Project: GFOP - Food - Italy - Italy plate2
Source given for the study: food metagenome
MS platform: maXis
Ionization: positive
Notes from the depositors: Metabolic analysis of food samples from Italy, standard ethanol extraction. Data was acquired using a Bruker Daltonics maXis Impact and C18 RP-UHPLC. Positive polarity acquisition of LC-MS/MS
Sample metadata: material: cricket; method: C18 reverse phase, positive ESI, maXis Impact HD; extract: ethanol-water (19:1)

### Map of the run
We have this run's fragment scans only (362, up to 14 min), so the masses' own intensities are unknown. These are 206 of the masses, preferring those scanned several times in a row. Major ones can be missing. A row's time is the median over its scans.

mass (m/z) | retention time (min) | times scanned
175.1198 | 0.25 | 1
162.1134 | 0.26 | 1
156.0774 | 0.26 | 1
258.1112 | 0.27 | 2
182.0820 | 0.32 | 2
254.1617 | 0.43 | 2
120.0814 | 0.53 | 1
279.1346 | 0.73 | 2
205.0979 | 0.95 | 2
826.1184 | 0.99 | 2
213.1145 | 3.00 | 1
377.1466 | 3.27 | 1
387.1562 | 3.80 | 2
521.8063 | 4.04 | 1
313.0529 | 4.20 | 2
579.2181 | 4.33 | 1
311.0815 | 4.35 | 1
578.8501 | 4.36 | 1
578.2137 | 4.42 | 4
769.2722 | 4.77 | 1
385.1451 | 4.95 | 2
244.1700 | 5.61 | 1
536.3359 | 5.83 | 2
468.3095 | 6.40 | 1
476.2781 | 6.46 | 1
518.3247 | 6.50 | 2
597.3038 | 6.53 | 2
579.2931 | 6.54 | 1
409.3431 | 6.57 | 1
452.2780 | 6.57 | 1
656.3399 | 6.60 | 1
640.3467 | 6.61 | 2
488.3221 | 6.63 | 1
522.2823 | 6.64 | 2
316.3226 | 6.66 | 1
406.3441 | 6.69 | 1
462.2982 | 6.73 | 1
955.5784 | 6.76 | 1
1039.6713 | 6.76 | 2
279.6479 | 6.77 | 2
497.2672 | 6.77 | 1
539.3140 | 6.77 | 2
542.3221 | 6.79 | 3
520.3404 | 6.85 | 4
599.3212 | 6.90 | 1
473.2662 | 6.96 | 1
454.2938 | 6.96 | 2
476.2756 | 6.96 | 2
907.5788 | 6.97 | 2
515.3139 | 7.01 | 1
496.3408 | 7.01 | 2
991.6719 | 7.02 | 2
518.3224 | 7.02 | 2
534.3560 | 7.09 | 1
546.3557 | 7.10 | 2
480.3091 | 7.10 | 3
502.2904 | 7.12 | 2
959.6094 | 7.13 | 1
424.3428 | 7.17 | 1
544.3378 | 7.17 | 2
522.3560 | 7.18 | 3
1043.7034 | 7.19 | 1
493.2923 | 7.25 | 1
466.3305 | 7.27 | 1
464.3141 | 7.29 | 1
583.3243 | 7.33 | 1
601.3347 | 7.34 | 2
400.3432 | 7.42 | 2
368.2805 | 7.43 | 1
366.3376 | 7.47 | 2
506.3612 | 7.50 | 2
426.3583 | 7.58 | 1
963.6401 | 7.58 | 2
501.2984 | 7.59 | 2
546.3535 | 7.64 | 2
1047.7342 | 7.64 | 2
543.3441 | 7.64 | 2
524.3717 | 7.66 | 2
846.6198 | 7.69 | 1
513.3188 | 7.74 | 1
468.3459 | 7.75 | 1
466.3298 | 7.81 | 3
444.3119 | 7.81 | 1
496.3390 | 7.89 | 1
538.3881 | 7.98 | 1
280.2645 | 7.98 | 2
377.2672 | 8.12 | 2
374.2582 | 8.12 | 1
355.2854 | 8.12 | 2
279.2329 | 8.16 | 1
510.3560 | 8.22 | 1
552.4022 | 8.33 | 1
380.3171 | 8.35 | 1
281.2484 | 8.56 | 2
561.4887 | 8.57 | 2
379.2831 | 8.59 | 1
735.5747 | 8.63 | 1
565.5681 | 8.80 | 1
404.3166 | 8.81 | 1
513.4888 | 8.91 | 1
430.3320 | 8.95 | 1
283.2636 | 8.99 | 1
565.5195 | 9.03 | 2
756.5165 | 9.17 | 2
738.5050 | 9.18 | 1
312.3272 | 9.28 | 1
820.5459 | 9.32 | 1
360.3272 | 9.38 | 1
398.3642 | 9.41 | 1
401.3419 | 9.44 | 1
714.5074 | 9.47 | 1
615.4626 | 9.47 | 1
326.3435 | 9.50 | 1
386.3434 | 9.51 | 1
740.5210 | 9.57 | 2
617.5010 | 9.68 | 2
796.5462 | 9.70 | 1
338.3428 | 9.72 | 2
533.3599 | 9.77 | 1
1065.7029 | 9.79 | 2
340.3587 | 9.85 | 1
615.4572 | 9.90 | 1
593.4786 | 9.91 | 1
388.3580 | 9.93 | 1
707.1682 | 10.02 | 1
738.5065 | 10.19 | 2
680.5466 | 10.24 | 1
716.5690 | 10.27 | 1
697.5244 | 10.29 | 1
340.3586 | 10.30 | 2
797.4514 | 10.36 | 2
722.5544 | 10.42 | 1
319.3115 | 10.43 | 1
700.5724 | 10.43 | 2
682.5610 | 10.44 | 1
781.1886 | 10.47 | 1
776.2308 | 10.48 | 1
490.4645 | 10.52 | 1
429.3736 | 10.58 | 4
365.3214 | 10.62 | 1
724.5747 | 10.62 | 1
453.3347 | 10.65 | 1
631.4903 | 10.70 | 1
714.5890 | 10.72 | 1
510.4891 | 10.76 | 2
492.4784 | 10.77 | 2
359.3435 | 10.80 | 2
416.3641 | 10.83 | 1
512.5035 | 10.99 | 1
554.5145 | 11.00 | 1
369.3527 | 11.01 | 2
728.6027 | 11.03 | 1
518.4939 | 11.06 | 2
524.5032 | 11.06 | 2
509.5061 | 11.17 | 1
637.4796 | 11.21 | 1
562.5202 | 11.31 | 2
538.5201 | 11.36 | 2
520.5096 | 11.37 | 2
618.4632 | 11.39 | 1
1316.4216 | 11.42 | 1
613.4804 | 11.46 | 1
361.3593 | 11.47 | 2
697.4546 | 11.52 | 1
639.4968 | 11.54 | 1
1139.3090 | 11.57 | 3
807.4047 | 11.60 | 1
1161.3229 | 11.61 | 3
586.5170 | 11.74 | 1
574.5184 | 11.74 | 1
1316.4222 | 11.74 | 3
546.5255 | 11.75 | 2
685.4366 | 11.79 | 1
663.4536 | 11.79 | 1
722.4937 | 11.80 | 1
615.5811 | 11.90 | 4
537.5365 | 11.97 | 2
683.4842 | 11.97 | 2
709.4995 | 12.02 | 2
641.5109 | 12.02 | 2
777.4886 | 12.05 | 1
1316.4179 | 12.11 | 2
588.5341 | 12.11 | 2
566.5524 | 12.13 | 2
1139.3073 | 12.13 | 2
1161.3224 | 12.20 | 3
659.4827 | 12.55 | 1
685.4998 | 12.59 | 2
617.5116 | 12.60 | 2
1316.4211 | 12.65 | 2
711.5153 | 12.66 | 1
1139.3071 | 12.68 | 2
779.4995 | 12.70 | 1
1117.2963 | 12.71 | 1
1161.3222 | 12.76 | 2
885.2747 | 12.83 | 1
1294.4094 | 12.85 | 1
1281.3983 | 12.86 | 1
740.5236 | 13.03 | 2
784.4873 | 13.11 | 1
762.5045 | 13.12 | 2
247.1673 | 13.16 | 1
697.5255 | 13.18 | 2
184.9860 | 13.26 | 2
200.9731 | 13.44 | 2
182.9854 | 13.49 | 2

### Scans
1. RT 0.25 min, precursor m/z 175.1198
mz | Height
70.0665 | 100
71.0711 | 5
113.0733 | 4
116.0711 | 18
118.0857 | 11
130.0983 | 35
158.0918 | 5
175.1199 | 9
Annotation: [M+H]+ of C6H14N4O2, probably Arginine, NC(N)=NCCCC(N)C(=O)O. Confidence 0.84. Likely class: Carboxylic acids and derivatives.
Annotated peaks: 70.0665 C4H8N+; 116.0711 C5H10NO2+ (piece *CCCC(N)C(=O)O); 130.0983 C5H12N3O+ (loss of CH3NO); 175.1199 C6H15N4O2+ precursor
Candidates for C6H14N4O2 [M+H]+, with the chance of each: 84% Arginine, NC(N)=NCCCC(N)C(=O)O; 16% something else

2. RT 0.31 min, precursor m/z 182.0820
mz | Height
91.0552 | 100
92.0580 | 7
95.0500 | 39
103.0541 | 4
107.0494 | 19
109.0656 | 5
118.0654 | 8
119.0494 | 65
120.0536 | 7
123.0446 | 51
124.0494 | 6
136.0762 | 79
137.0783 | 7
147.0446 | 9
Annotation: Putatively Tyrosine (C9H11NO3, [M+H]+): NC(Cc1ccc(O)cc1)C(=O)O. Belongs to Organic acids and derivatives > Carboxylic acids and derivatives.
Annotated peaks: 91.0552 C7H7+ benzyl/tropylium; 95.0500 C6H7O+ (piece *c1ccc(O)cc1); 103.0541 C8H7+ (loss of CH5NO3); 107.0494 C7H7O+ hydroxybenzyl; 109.0656 C7H9O+ (piece *Cc1ccc(O)cc1); 118.0654 C8H8N+ (loss of CH2O2 + H2O); 119.0494 C8H7O+ (loss of CH5NO2); 123.0446 C7H7O2+ (loss of C2H5NO); 136.0762 C8H10NO+ tyrosine immonium; 147.0446 C9H7O2+ (loss of H2O + NH3)

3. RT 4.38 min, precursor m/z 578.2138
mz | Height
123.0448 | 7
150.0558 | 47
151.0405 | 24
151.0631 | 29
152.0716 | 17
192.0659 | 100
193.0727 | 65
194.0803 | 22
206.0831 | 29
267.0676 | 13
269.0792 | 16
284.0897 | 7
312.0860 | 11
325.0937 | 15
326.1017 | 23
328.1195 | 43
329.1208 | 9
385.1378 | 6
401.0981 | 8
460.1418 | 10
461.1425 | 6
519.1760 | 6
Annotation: [M+H]+ of C30H31N3O9; a weak lead is CC(=O)NCCc1ccc2c(c1)OC(c1ccc3c(c1)OC(NC(C)=O)C(c1ccc(O)c(O)c1)O3)C(NC(C)=O)O2 or something close to it. Confidence 0.51.
Annotated peaks: 123.0448 C7H7O2+; 150.0558 C8H8NO2+; 151.0405 C8H7O3+; 151.0631 C8H9NO2+•; 152.0716 C8H10NO2+; 192.0659 C10H10NO3+; 193.0727 C7H13O6+; 206.0831 C11H12NO3+; 267.0676 C16H11O4+; 269.0792 C11H13N2O6+; 284.0897 C11H14N3O6+; 325.0937 C15H17O8+; 328.1195 C18H18NO5+; 401.0981 C19H17N2O8+; 460.1418 C26H22NO7+; 519.1760 C28H27N2O8+ (loss of C2H5NO)
Candidates for C30H31N3O9 [M+H]+, with the chance of each: 11% CC(=O)NCCc1ccc2c(c1)OC(NC(C)=O)C(c1ccc3c(c1)OC(NC(C)=O)C(c1ccc(O)c(O)c1)O3)O2; 11% CC(=O)NCCc1ccc2c(c1)OC(c1ccc3c(c1)OC(NC(C)=O)C(c1ccc(O)c(O)c1)O3)C(NC(C)=O)O2; 11% CC(=O)NCCc1ccc2c(c1)OC(c1ccc3c(c1)OC(c1ccc(O)c(O)c1)C(NC(C)=O)O3)C(NC(C)=O)O2; 10% CC(=O)NCCc1ccc2c(c1)OC(NC(C)=O)C(c1ccc3c(c1)OC(c1ccc(O)c(O)c1)C(NC(C)=O)O3)O2; 57% something else

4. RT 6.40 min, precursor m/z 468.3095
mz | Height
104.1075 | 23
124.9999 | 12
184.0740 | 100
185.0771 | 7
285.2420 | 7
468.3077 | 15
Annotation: Level 3: LPC 14:0 | C22H46NO7P | [M+H]+.
Annotated peaks: 104.1075 C5H14NO+; 124.9999 C2H6O4P+; 184.0740 C5H15NO4P+; 468.3077 C22H47NO7P+ precursor

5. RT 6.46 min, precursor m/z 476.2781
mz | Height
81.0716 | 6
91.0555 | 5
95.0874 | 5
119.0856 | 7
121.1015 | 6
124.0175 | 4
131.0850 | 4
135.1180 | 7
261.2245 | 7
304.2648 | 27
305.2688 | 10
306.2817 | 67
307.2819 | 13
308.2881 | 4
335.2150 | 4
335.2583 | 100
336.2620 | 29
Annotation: [M+H]+ of LPE 18:3, C23H42NO7P (rule-based lipid annotation). The chain is known only by its carbons and double bonds.
Annotated peaks: 91.0555 C7H7+; 119.0856 C9H11+; 121.1015 C9H13+; 135.1180 C10H15+; 304.2648 C20H34NO+; 306.2817 C20H36NO+; 335.2583 C21H35O3+

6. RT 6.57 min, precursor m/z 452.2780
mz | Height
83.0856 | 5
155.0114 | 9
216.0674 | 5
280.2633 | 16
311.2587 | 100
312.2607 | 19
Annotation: lysophosphatidylethanolamine; LPE 16:1; C21H42NO7P; [M+H]+. Double-bond position and branching are not determined.
Annotated peaks: 83.0856 C6H11+; 155.0114 C3H8O5P+; 280.2633 C18H34NO+; 311.2587 C19H35O3+

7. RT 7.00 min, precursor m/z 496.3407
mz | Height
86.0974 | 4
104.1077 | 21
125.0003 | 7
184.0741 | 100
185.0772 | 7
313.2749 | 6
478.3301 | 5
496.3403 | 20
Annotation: [M+H]+ of LPC 16:0, C24H50NO7P (rule-based lipid annotation). The spectrum gives chain length, not branching or attachment site.
Annotated peaks: 86.0974 C5H12N+; 104.1077 C5H14NO+; 125.0003 C2H6O4P+; 184.0741 C5H15NO4P+; 313.2749 C19H37O3+; 478.3301 C24H49NO6P+ (loss of H2O); 496.3403 C24H51NO7P+ precursor

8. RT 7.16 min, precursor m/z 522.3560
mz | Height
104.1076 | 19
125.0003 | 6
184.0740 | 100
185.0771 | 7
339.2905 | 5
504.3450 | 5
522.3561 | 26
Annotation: Level 3: LPC 18:1 | C26H52NO7P | [M+H]+. The chain is known only by its carbons and double bonds.
Annotated peaks: 104.1076 C5H14NO+; 125.0003 C2H6O4P+; 184.0740 C5H15NO4P+; 339.2905 C21H39O3+; 504.3450 C26H51NO6P+ (loss of H2O); 522.3561 C26H53NO7P+ precursor

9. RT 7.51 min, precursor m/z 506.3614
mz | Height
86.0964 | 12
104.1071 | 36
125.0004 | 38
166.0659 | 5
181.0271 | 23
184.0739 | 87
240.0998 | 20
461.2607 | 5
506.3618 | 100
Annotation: [M+H]+ of LPC O-18:2, C26H52NO6P. Confidence 0.95.
Annotated peaks: 86.0964 C5H12N+; 104.1071 C5H14NO+; 125.0004 C2H6O4P+; 166.0659 C12H8N+; 181.0271 C5H10O5P+; 184.0739 C5H15NO4P+; 240.0998 C8H19NO5P+; 506.3618 C26H53NO6P+ precursor

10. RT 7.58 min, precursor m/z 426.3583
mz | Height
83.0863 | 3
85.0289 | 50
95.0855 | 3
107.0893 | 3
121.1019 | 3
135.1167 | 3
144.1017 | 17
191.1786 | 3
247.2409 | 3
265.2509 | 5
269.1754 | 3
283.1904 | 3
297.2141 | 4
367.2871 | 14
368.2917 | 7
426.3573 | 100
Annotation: Lipid: CAR 18:1 (C25H47NO4, [M+H]+). Double-bond position and branching are not determined.
Annotated peaks: 83.0863 C6H11+; 85.0289 C4H5O2+; 95.0855 C7H11+; 121.1019 C9H13+; 135.1167 C10H15+; 144.1017 C7H14NO2+; 269.1754 C15H25O4+; 283.1904 C16H27O4+; 367.2871 C22H39O4+ (loss of C3H9N); 426.3573 C25H48NO4+ precursor

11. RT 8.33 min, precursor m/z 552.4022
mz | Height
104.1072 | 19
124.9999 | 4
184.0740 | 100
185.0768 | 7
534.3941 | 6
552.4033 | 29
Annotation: Level 3: LPC 20:0 | C28H58NO7P | [M+H]+.
Annotated peaks: 104.1072 C5H14NO+; 124.9999 C2H6O4P+; 184.0740 C5H15NO4P+; 534.3941 C28H57NO6P+ (loss of H2O); 552.4033 C28H59NO7P+ precursor

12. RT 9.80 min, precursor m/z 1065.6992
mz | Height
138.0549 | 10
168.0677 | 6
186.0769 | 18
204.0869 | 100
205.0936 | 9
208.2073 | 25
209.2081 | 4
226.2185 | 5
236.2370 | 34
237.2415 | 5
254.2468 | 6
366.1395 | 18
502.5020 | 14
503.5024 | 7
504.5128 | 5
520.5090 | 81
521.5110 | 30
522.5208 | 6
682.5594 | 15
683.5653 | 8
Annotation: [M+H]+ of C54H100N2O18; a weak lead is CCCCCCCCCCCCCC=CC(O)C(COC1OC(CO)C(OC2OC(CO)C(O)C(OC3OC(CO)C(O)C(O)C3NC(C)=O)C2O)C(O)C1O)NC(=O)CCCCCCCCCCCCCCC or something close to it. Confidence 0.52. Likely class: Sphingolipids.
Annotated peaks: 138.0549 C7H8NO2+; 186.0769 C8H12NO4+; 204.0869 C8H14NO5+; 208.2073 C14H26N+; 226.2185 C14H28NO+; 236.2370 C16H30N+; 366.1395 C14H24NO10+; 502.5020 C34H64NO+

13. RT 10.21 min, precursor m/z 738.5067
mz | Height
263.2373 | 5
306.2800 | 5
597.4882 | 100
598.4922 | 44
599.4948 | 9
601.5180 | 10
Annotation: phosphatidylethanolamine; PE 36:5; C41H72NO8P; [M+H]+.
Annotated peaks: 263.2373 C18H31O+; 306.2800 C20H36NO+

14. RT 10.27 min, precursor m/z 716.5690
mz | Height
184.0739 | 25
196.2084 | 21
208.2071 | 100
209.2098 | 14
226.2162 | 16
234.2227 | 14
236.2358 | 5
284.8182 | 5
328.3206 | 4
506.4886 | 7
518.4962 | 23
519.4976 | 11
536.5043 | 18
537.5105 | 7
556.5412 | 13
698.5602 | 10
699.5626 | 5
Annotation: Probably HexCer 34:1;O3, C40H77NO9, as [M+H]+. Confidence 0.80.
Annotated peaks: 208.2071 C14H26N+; 234.2227 C16H28N+; 328.3206 C20H42NO2+; 518.4962 C34H64NO2+; 519.4976 C38H63+; 536.5043 C34H66NO3+; 698.5602 C40H76NO8+ (loss of H2O)

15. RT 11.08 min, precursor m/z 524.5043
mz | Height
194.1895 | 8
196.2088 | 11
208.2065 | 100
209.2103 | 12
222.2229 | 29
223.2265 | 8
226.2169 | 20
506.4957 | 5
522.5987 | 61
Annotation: A weak lead: Cer 33:1;O2, C33H65NO3, [M+H]+. Confidence 0.70.
Annotated peaks: 208.2065 C14H26N+; 222.2229 C15H28N+; 226.2169 C14H28NO+; 506.4957 C33H64NO2+ (loss of H2O)

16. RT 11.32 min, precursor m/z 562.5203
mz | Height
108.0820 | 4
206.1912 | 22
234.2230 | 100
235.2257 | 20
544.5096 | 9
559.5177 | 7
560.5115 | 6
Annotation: A weak lead: Cer 36:3;O2, C36H67NO3, [M+H]+. Confidence 0.66.
Annotated peaks: 108.0820 C7H10N+; 206.1912 C14H24N+; 234.2230 C16H28N+; 544.5096 C36H66NO2+ (loss of H2O)

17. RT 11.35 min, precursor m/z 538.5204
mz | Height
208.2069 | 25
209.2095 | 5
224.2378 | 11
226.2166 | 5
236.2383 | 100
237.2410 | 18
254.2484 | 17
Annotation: A weak lead: Cer 34:1;O2, C34H67NO3, [M+H]+. This scan alone may not settle the call. Confidence 0.52.
Annotated peaks: 208.2069 C14H26N+; 224.2378 C15H30N+; 226.2166 C14H28NO+; 236.2383 C16H30N+; 254.2484 C16H32NO+

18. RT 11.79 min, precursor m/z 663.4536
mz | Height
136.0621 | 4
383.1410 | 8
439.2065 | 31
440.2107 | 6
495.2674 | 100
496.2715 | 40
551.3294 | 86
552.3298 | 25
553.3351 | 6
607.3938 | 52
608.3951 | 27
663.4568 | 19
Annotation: [M+H]+, C42H63O4P, CC(C)(C)c1ccc(OP(=O)(Oc2ccc(C(C)(C)C)cc2C(C)(C)C)Oc2ccc(C(C)(C)C)cc2C(C)(C)C)c(C(C)(C)C)c1, Tris(2,4-di-tert-butylphenyl)phosphate [level 2] Regioisomers cannot be ruled out by MS2.
Annotated peaks: 383.1410 C22H24O4P+; 439.2065 C26H32O4P+; 495.2674 C30H40O4P+; 551.3294 C34H48O4P+; 607.3938 C38H56O4P+ (loss of C4H8); 663.4568 C42H64O4P+ precursor

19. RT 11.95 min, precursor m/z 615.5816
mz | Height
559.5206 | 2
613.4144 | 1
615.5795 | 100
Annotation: [M+Na]+ of C38H76N2O2; probably CCCCCCCCCCCCCCCCCC(=O)NCCNC(=O)CCCCCCCCCCCCCCCCC or a near isomer. Confidence 0.71. Likely class: Fatty Acyls. Another ion of the same compound would help confirm this.
Annotated peaks: 559.5206 C34H68N2NaO2+ (loss of C4H8); 615.5795 C38H76N2NaO2+ precursor

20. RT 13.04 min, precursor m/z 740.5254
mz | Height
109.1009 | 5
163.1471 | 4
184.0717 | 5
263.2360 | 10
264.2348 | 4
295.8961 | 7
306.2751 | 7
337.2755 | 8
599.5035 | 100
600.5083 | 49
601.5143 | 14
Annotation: Level 3: PE 36:4 | C41H74NO8P | [M+H]+. Only the total of carbons and double bonds is known.
Annotated peaks: 109.1009 C8H13+; 264.2348 C17H30NO+; 337.2755 C21H37O3+; 599.5035 C39H67O4+

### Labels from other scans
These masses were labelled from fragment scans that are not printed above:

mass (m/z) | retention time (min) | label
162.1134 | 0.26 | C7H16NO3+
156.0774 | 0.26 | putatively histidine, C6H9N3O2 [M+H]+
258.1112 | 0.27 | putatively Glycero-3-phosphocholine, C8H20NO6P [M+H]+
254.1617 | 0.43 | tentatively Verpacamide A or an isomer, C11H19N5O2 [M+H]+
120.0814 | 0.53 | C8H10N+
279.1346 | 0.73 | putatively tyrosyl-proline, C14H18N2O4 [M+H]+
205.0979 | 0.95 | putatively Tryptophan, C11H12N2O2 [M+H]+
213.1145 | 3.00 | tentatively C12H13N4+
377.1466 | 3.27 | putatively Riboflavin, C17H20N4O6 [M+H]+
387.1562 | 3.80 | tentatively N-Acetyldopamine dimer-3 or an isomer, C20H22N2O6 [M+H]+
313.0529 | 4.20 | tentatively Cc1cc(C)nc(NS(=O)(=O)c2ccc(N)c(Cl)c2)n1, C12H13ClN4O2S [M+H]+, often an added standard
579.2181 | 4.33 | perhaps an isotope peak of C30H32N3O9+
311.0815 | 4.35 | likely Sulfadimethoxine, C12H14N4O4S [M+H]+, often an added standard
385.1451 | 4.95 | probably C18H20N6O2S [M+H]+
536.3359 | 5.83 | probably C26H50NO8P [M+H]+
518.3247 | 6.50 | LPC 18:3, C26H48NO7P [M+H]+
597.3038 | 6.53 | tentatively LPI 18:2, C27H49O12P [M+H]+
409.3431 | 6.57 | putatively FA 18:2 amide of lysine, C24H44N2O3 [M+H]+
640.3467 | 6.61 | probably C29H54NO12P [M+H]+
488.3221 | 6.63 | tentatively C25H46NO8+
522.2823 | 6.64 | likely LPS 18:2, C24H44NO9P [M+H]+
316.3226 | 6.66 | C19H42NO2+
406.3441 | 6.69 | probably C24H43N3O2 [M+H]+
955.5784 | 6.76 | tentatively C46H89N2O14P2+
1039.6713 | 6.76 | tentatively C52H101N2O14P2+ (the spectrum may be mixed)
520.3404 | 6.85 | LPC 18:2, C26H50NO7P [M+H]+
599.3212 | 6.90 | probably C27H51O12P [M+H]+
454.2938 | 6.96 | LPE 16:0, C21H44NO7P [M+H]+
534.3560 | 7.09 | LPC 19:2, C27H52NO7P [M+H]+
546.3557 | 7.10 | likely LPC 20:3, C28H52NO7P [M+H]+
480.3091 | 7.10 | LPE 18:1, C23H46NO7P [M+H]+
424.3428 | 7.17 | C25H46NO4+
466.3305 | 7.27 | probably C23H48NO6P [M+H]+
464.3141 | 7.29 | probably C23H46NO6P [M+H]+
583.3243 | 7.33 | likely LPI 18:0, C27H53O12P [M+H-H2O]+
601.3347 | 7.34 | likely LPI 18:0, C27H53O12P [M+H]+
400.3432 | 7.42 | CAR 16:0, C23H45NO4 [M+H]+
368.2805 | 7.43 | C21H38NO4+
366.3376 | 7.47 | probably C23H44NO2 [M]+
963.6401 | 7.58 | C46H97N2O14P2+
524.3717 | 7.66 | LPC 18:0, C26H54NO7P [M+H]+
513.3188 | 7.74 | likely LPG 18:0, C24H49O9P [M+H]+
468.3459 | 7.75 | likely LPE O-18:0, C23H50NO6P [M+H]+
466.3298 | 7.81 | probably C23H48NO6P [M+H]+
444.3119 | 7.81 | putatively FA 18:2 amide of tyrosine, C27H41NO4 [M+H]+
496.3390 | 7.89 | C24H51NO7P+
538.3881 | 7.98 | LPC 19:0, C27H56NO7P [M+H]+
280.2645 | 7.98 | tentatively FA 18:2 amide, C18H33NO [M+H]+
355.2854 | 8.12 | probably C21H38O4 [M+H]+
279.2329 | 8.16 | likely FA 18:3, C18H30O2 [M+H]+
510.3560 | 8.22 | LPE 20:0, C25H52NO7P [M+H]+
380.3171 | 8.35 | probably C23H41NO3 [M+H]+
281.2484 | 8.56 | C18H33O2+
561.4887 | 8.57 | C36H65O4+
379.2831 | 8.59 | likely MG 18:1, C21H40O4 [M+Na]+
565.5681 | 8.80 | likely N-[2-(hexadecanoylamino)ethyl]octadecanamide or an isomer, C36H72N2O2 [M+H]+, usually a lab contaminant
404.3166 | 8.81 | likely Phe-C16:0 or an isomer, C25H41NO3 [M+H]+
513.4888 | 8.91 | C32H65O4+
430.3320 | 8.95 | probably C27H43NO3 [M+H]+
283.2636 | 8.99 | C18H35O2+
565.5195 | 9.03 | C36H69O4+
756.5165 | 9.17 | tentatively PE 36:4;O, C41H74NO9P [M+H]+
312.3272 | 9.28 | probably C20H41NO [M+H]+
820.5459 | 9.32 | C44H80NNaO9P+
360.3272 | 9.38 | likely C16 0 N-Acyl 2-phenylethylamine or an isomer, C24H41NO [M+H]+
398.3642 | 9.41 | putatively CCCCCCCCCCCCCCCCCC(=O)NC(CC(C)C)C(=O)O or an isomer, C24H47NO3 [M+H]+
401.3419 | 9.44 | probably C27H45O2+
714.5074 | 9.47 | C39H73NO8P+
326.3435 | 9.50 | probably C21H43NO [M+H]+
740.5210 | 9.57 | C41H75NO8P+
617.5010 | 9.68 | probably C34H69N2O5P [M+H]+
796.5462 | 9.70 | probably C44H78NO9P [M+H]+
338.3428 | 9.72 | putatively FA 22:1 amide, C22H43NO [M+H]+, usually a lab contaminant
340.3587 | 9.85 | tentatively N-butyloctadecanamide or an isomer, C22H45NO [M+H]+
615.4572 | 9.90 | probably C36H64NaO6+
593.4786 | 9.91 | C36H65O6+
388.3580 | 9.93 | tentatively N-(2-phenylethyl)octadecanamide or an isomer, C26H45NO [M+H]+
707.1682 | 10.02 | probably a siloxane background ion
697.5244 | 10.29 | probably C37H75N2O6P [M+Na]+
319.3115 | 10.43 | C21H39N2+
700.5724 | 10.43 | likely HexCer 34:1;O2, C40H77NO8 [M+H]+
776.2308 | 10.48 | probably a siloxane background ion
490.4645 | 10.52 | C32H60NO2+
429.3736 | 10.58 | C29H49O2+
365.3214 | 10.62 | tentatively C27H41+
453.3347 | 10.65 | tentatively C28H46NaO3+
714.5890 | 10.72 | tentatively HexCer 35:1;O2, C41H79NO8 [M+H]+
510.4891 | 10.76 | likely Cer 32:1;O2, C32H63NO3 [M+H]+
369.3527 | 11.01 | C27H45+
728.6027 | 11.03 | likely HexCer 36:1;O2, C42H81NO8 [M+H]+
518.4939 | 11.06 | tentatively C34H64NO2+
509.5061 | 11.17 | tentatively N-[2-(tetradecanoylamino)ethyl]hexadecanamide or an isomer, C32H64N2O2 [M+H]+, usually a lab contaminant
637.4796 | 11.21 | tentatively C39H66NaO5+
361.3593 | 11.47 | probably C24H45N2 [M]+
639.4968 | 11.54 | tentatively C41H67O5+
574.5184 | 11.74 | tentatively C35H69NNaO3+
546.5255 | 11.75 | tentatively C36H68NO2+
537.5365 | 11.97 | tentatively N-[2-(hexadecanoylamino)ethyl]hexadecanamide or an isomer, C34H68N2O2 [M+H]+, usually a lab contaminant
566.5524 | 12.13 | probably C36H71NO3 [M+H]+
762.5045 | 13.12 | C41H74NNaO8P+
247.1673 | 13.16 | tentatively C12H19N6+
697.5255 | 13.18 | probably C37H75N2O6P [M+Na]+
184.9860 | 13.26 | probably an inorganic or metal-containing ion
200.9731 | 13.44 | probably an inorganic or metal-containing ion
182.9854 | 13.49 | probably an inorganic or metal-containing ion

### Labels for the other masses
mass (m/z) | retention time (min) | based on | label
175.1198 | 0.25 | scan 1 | likely Arginine, C6H14N4O2 [M+H]+
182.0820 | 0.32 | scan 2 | putatively Tyrosine, C9H11NO3 [M+H]+
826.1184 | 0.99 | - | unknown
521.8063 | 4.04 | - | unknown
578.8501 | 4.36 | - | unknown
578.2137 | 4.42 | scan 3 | tentatively CC(=O)NCCc1ccc2c(c1)OC(c1ccc3c(c1)OC(NC(C)=O)C(c1ccc(O)c(O)c1)O3)C(NC(C)=O)O2 or an isomer, C30H31N3O9 [M+H]+
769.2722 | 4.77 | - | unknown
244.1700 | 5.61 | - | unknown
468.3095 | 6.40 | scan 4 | LPC 14:0, C22H46NO7P [M+H]+
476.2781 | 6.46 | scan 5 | LPE 18:3, C23H42NO7P [M+H]+
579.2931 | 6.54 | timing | probably [M+H-H2O]+ of the molecule that gives 597.3038 (tentatively LPI 18:2)
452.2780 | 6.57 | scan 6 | LPE 16:1, C21H42NO7P [M+H]+
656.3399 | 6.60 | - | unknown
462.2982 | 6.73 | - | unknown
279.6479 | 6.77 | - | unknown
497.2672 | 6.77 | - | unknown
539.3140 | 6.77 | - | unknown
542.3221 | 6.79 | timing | probably [M+Na]+ of the molecule that gives 520.3404 (LPC 18:2)
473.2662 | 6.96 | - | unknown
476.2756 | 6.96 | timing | probably [M+Na]+ of the molecule that gives 454.2938 (LPE 16:0)
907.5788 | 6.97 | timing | probably [2M+H]+ of the molecule that gives 454.2938 (LPE 16:0)
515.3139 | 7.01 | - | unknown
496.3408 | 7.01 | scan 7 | LPC 16:0, C24H50NO7P [M+H]+
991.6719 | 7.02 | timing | probably [2M+H]+ of the molecule that gives 496.3408 (LPC 16:0)
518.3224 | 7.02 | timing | probably [M+Na]+ of the molecule that gives 496.3408 (LPC 16:0)
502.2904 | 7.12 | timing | probably [M+Na]+ of the molecule that gives 480.3091 (LPE 18:1)
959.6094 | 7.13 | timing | probably [2M+H]+ of the molecule that gives 480.3091 (LPE 18:1)
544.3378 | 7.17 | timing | probably [M+Na]+ of the molecule that gives 522.3560 (LPC 18:1)
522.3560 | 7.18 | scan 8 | LPC 18:1, C26H52NO7P [M+H]+
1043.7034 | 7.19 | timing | probably [2M+H]+ of the molecule that gives 522.3560 (LPC 18:1)
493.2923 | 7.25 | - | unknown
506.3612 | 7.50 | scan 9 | LPC O-18:2, C26H52NO6P [M+H]+
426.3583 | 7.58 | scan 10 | CAR 18:1, C25H47NO4 [M+H]+
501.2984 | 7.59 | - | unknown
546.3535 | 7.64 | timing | probably [M+Na]+ of the molecule that gives 524.3717 (LPC 18:0)
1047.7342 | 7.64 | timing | probably [2M+H]+ of the molecule that gives 524.3717 (LPC 18:0)
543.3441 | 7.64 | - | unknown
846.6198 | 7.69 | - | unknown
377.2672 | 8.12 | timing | probably [M+Na]+ of the molecule that gives 355.2854 (C21H38O4)
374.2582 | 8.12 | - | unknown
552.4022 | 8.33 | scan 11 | LPC 20:0, C28H58NO7P [M+H]+
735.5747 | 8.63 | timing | probably [2M+Na]+ of the molecule that gives 379.2831 (likely MG 18:1)
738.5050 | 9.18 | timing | probably [M+H-H2O]+ of the molecule that gives 756.5165 (tentatively PE 36:4;O)
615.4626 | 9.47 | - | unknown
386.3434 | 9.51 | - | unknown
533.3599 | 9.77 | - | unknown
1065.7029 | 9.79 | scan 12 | tentatively CCCCCCCCCCCCCC=CC(O)C(COC1OC(CO)C(OC2OC(CO)C(O)C(OC3OC(CO)C(O)C(O)C3NC(C)=O)C2O)C(O)C1O)NC(=O)CCCCCCCCCCCCCCC or an isomer, C54H100N2O18 [M+H]+
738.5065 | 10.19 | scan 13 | PE 36:5, C41H72NO8P [M+H]+
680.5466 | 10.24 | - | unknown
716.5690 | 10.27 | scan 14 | likely HexCer 34:1;O3, C40H77NO9 [M+H]+
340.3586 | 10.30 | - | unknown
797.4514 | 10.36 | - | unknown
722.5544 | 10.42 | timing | probably [M+Na]+ of the molecule that gives 700.5724 (likely HexCer 34:1;O2)
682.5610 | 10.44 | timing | probably [M+H-H2O]+ of the molecule that gives 700.5724 (likely HexCer 34:1;O2)
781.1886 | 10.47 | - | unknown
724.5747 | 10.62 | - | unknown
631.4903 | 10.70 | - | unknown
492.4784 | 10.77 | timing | probably [M+H-H2O]+ of the molecule that gives 510.4891 (likely Cer 32:1;O2)
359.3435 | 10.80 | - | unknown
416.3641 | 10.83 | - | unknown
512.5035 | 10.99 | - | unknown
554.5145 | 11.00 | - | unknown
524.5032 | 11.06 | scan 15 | tentatively Cer 33:1;O2, C33H65NO3 [M+H]+
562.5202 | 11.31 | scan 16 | tentatively Cer 36:3;O2, C36H67NO3 [M+H]+
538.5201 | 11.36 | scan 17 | tentatively Cer 34:1;O2, C34H67NO3 [M+H]+
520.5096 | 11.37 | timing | probably [M+H-H2O]+ of the molecule that gives 538.5201 (tentatively Cer 34:1;O2)
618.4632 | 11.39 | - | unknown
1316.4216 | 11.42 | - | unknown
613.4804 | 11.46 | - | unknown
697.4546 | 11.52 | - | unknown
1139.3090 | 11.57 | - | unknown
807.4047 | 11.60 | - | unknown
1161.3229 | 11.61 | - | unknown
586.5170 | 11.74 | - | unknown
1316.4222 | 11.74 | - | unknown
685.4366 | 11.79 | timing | probably [M+Na]+ of the molecule that gives 663.4536 (putatively Tris(2,4-di-tert-butylphenyl)phosphate), usually a lab contaminant
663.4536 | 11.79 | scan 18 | putatively Tris(2,4-di-tert-butylphenyl)phosphate, C42H63O4P [M+H]+, usually a lab contaminant
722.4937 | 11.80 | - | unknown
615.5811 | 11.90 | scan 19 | likely CCCCCCCCCCCCCCCCCC(=O)NCCNC(=O)CCCCCCCCCCCCCCCCC or an isomer, C38H76N2O2 [M+Na]+, usually a lab contaminant
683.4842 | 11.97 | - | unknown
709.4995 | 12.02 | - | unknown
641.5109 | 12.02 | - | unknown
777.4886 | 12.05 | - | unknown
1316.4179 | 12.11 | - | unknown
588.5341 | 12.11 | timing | probably [M+Na]+ of the molecule that gives 566.5524 (C36H71NO3)
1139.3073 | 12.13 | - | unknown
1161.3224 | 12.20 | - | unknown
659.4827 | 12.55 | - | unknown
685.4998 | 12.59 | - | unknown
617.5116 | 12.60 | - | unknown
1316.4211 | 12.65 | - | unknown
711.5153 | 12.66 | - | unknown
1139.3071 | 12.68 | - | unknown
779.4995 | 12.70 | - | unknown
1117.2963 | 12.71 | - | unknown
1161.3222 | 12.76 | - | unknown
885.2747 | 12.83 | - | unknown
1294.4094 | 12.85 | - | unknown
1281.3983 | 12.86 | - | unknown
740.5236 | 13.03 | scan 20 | PE 36:4, C41H74NO8P [M+H]+
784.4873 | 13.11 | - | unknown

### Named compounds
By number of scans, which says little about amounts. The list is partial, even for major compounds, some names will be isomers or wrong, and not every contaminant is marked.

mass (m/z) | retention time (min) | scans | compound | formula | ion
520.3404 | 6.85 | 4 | LPC 18:2 | C26H50NO7P | [M+H]+
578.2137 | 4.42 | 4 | tentatively CC(=O)NCCc1ccc2c(c1)OC(c1ccc3c(c1)OC(NC(C)=O)C(c1ccc(O)c(O)c1)O3)C(NC(C)=O)O2 or an isomer | C30H31N3O9 | [M+H]+
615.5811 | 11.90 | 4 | likely CCCCCCCCCCCCCCCCCC(=O)NCCNC(=O)CCCCCCCCCCCCCCCCC or an isomer, usually a lab contaminant | C38H76N2O2 | [M+Na]+
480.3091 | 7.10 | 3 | LPE 18:1 | C23H46NO7P | [M+H]+
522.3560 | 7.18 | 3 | LPC 18:1 | C26H52NO7P | [M+H]+
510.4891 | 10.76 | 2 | likely Cer 32:1;O2 | C32H63NO3 | [M+H]+
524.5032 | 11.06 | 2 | tentatively Cer 33:1;O2 | C33H65NO3 | [M+H]+
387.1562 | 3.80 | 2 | tentatively N-Acetyldopamine dimer-3 or an isomer | C20H22N2O6 | [M+H]+
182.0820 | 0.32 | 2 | putatively Tyrosine | C9H11NO3 | [M+H]+
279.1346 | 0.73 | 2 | putatively tyrosyl-proline | C14H18N2O4 | [M+H]+
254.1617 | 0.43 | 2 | tentatively Verpacamide A or an isomer | C11H19N5O2 | [M+H]+
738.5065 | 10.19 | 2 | PE 36:5 | C41H72NO8P | [M+H]+
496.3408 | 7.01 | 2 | LPC 16:0 | C24H50NO7P | [M+H]+
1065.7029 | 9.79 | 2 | tentatively CCCCCCCCCCCCCC=CC(O)C(COC1OC(CO)C(OC2OC(CO)C(O)C(OC3OC(CO)C(O)C(O)C3NC(C)=O)C2O)C(O)C1O)NC(=O)CCCCCCCCCCCCCCC or an isomer | C54H100N2O18 | [M+H]+
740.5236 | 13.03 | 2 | PE 36:4 | C41H74NO8P | [M+H]+
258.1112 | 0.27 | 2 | putatively Glycero-3-phosphocholine | C8H20NO6P | [M+H]+
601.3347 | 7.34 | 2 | likely LPI 18:0 | C27H53O12P | [M+H]+
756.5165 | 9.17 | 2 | tentatively PE 36:4;O | C41H74NO9P | [M+H]+
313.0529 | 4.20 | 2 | tentatively Cc1cc(C)nc(NS(=O)(=O)c2ccc(N)c(Cl)c2)n1, often an added standard | C12H13ClN4O2S | [M+H]+
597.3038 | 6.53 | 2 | tentatively LPI 18:2 | C27H49O12P | [M+H]+
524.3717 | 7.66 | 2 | LPC 18:0 | C26H54NO7P | [M+H]+
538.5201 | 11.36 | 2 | tentatively Cer 34:1;O2 | C34H67NO3 | [M+H]+
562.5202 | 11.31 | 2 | tentatively Cer 36:3;O2 | C36H67NO3 | [M+H]+
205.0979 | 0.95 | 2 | putatively Tryptophan | C11H12N2O2 | [M+H]+
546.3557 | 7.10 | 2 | likely LPC 20:3 | C28H52NO7P | [M+H]+
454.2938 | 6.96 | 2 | LPE 16:0 | C21H44NO7P | [M+H]+
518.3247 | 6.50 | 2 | LPC 18:3 | C26H48NO7P | [M+H]+
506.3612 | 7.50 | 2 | LPC O-18:2 | C26H52NO6P | [M+H]+
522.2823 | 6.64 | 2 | likely LPS 18:2 | C24H44NO9P | [M+H]+
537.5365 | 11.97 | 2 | tentatively N-[2-(hexadecanoylamino)ethyl]hexadecanamide or an isomer, usually a lab contaminant | C34H68N2O2 | [M+H]+
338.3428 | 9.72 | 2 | putatively FA 22:1 amide, usually a lab contaminant | C22H43NO | [M+H]+
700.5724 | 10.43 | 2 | likely HexCer 34:1;O2 | C40H77NO8 | [M+H]+
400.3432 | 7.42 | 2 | CAR 16:0 | C23H45NO4 | [M+H]+
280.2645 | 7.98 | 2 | tentatively FA 18:2 amide | C18H33NO | [M+H]+
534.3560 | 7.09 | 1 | LPC 19:2 | C27H52NO7P | [M+H]+
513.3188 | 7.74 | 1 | likely LPG 18:0 | C24H49O9P | [M+H]+
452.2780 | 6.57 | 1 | LPE 16:1 | C21H42NO7P | [M+H]+
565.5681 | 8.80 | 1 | likely N-[2-(hexadecanoylamino)ethyl]octadecanamide or an isomer, usually a lab contaminant | C36H72N2O2 | [M+H]+
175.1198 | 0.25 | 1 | likely Arginine | C6H14N4O2 | [M+H]+
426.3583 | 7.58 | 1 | CAR 18:1 | C25H47NO4 | [M+H]+
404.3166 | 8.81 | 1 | likely Phe-C16:0 or an isomer | C25H41NO3 | [M+H]+
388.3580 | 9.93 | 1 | tentatively N-(2-phenylethyl)octadecanamide or an isomer | C26H45NO | [M+H]+
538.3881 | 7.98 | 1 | LPC 19:0 | C27H56NO7P | [M+H]+
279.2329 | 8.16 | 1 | likely FA 18:3 | C18H30O2 | [M+H]+
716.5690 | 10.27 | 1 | likely HexCer 34:1;O3 | C40H77NO9 | [M+H]+
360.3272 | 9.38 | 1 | likely C16 0 N-Acyl 2-phenylethylamine or an isomer | C24H41NO | [M+H]+
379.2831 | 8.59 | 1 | likely MG 18:1 | C21H40O4 | [M+Na]+
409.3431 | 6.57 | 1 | putatively FA 18:2 amide of lysine | C24H44N2O3 | [M+H]+
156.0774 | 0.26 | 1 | putatively histidine | C6H9N3O2 | [M+H]+
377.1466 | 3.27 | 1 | putatively Riboflavin | C17H20N4O6 | [M+H]+
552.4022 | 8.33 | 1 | LPC 20:0 | C28H58NO7P | [M+H]+
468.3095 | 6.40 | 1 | LPC 14:0 | C22H46NO7P | [M+H]+
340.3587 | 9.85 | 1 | tentatively N-butyloctadecanamide or an isomer | C22H45NO | [M+H]+
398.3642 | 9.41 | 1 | putatively CCCCCCCCCCCCCCCCCC(=O)NC(CC(C)C)C(=O)O or an isomer | C24H47NO3 | [M+H]+
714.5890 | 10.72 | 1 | tentatively HexCer 35:1;O2 | C41H79NO8 | [M+H]+
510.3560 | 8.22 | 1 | LPE 20:0 | C25H52NO7P | [M+H]+
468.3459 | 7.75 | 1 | likely LPE O-18:0 | C23H50NO6P | [M+H]+
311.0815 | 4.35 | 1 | likely Sulfadimethoxine, often an added standard | C12H14N4O4S | [M+H]+
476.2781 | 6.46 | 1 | LPE 18:3 | C23H42NO7P | [M+H]+
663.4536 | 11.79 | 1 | putatively Tris(2,4-di-tert-butylphenyl)phosphate, usually a lab contaminant | C42H63O4P | [M+H]+
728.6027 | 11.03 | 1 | likely HexCer 36:1;O2 | C42H81NO8 | [M+H]+
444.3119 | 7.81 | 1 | putatively FA 18:2 amide of tyrosine | C27H41NO4 | [M+H]+
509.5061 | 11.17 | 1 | tentatively N-[2-(tetradecanoylamino)ethyl]hexadecanamide or an isomer, usually a lab contaminant | C32H64N2O2 | [M+H]+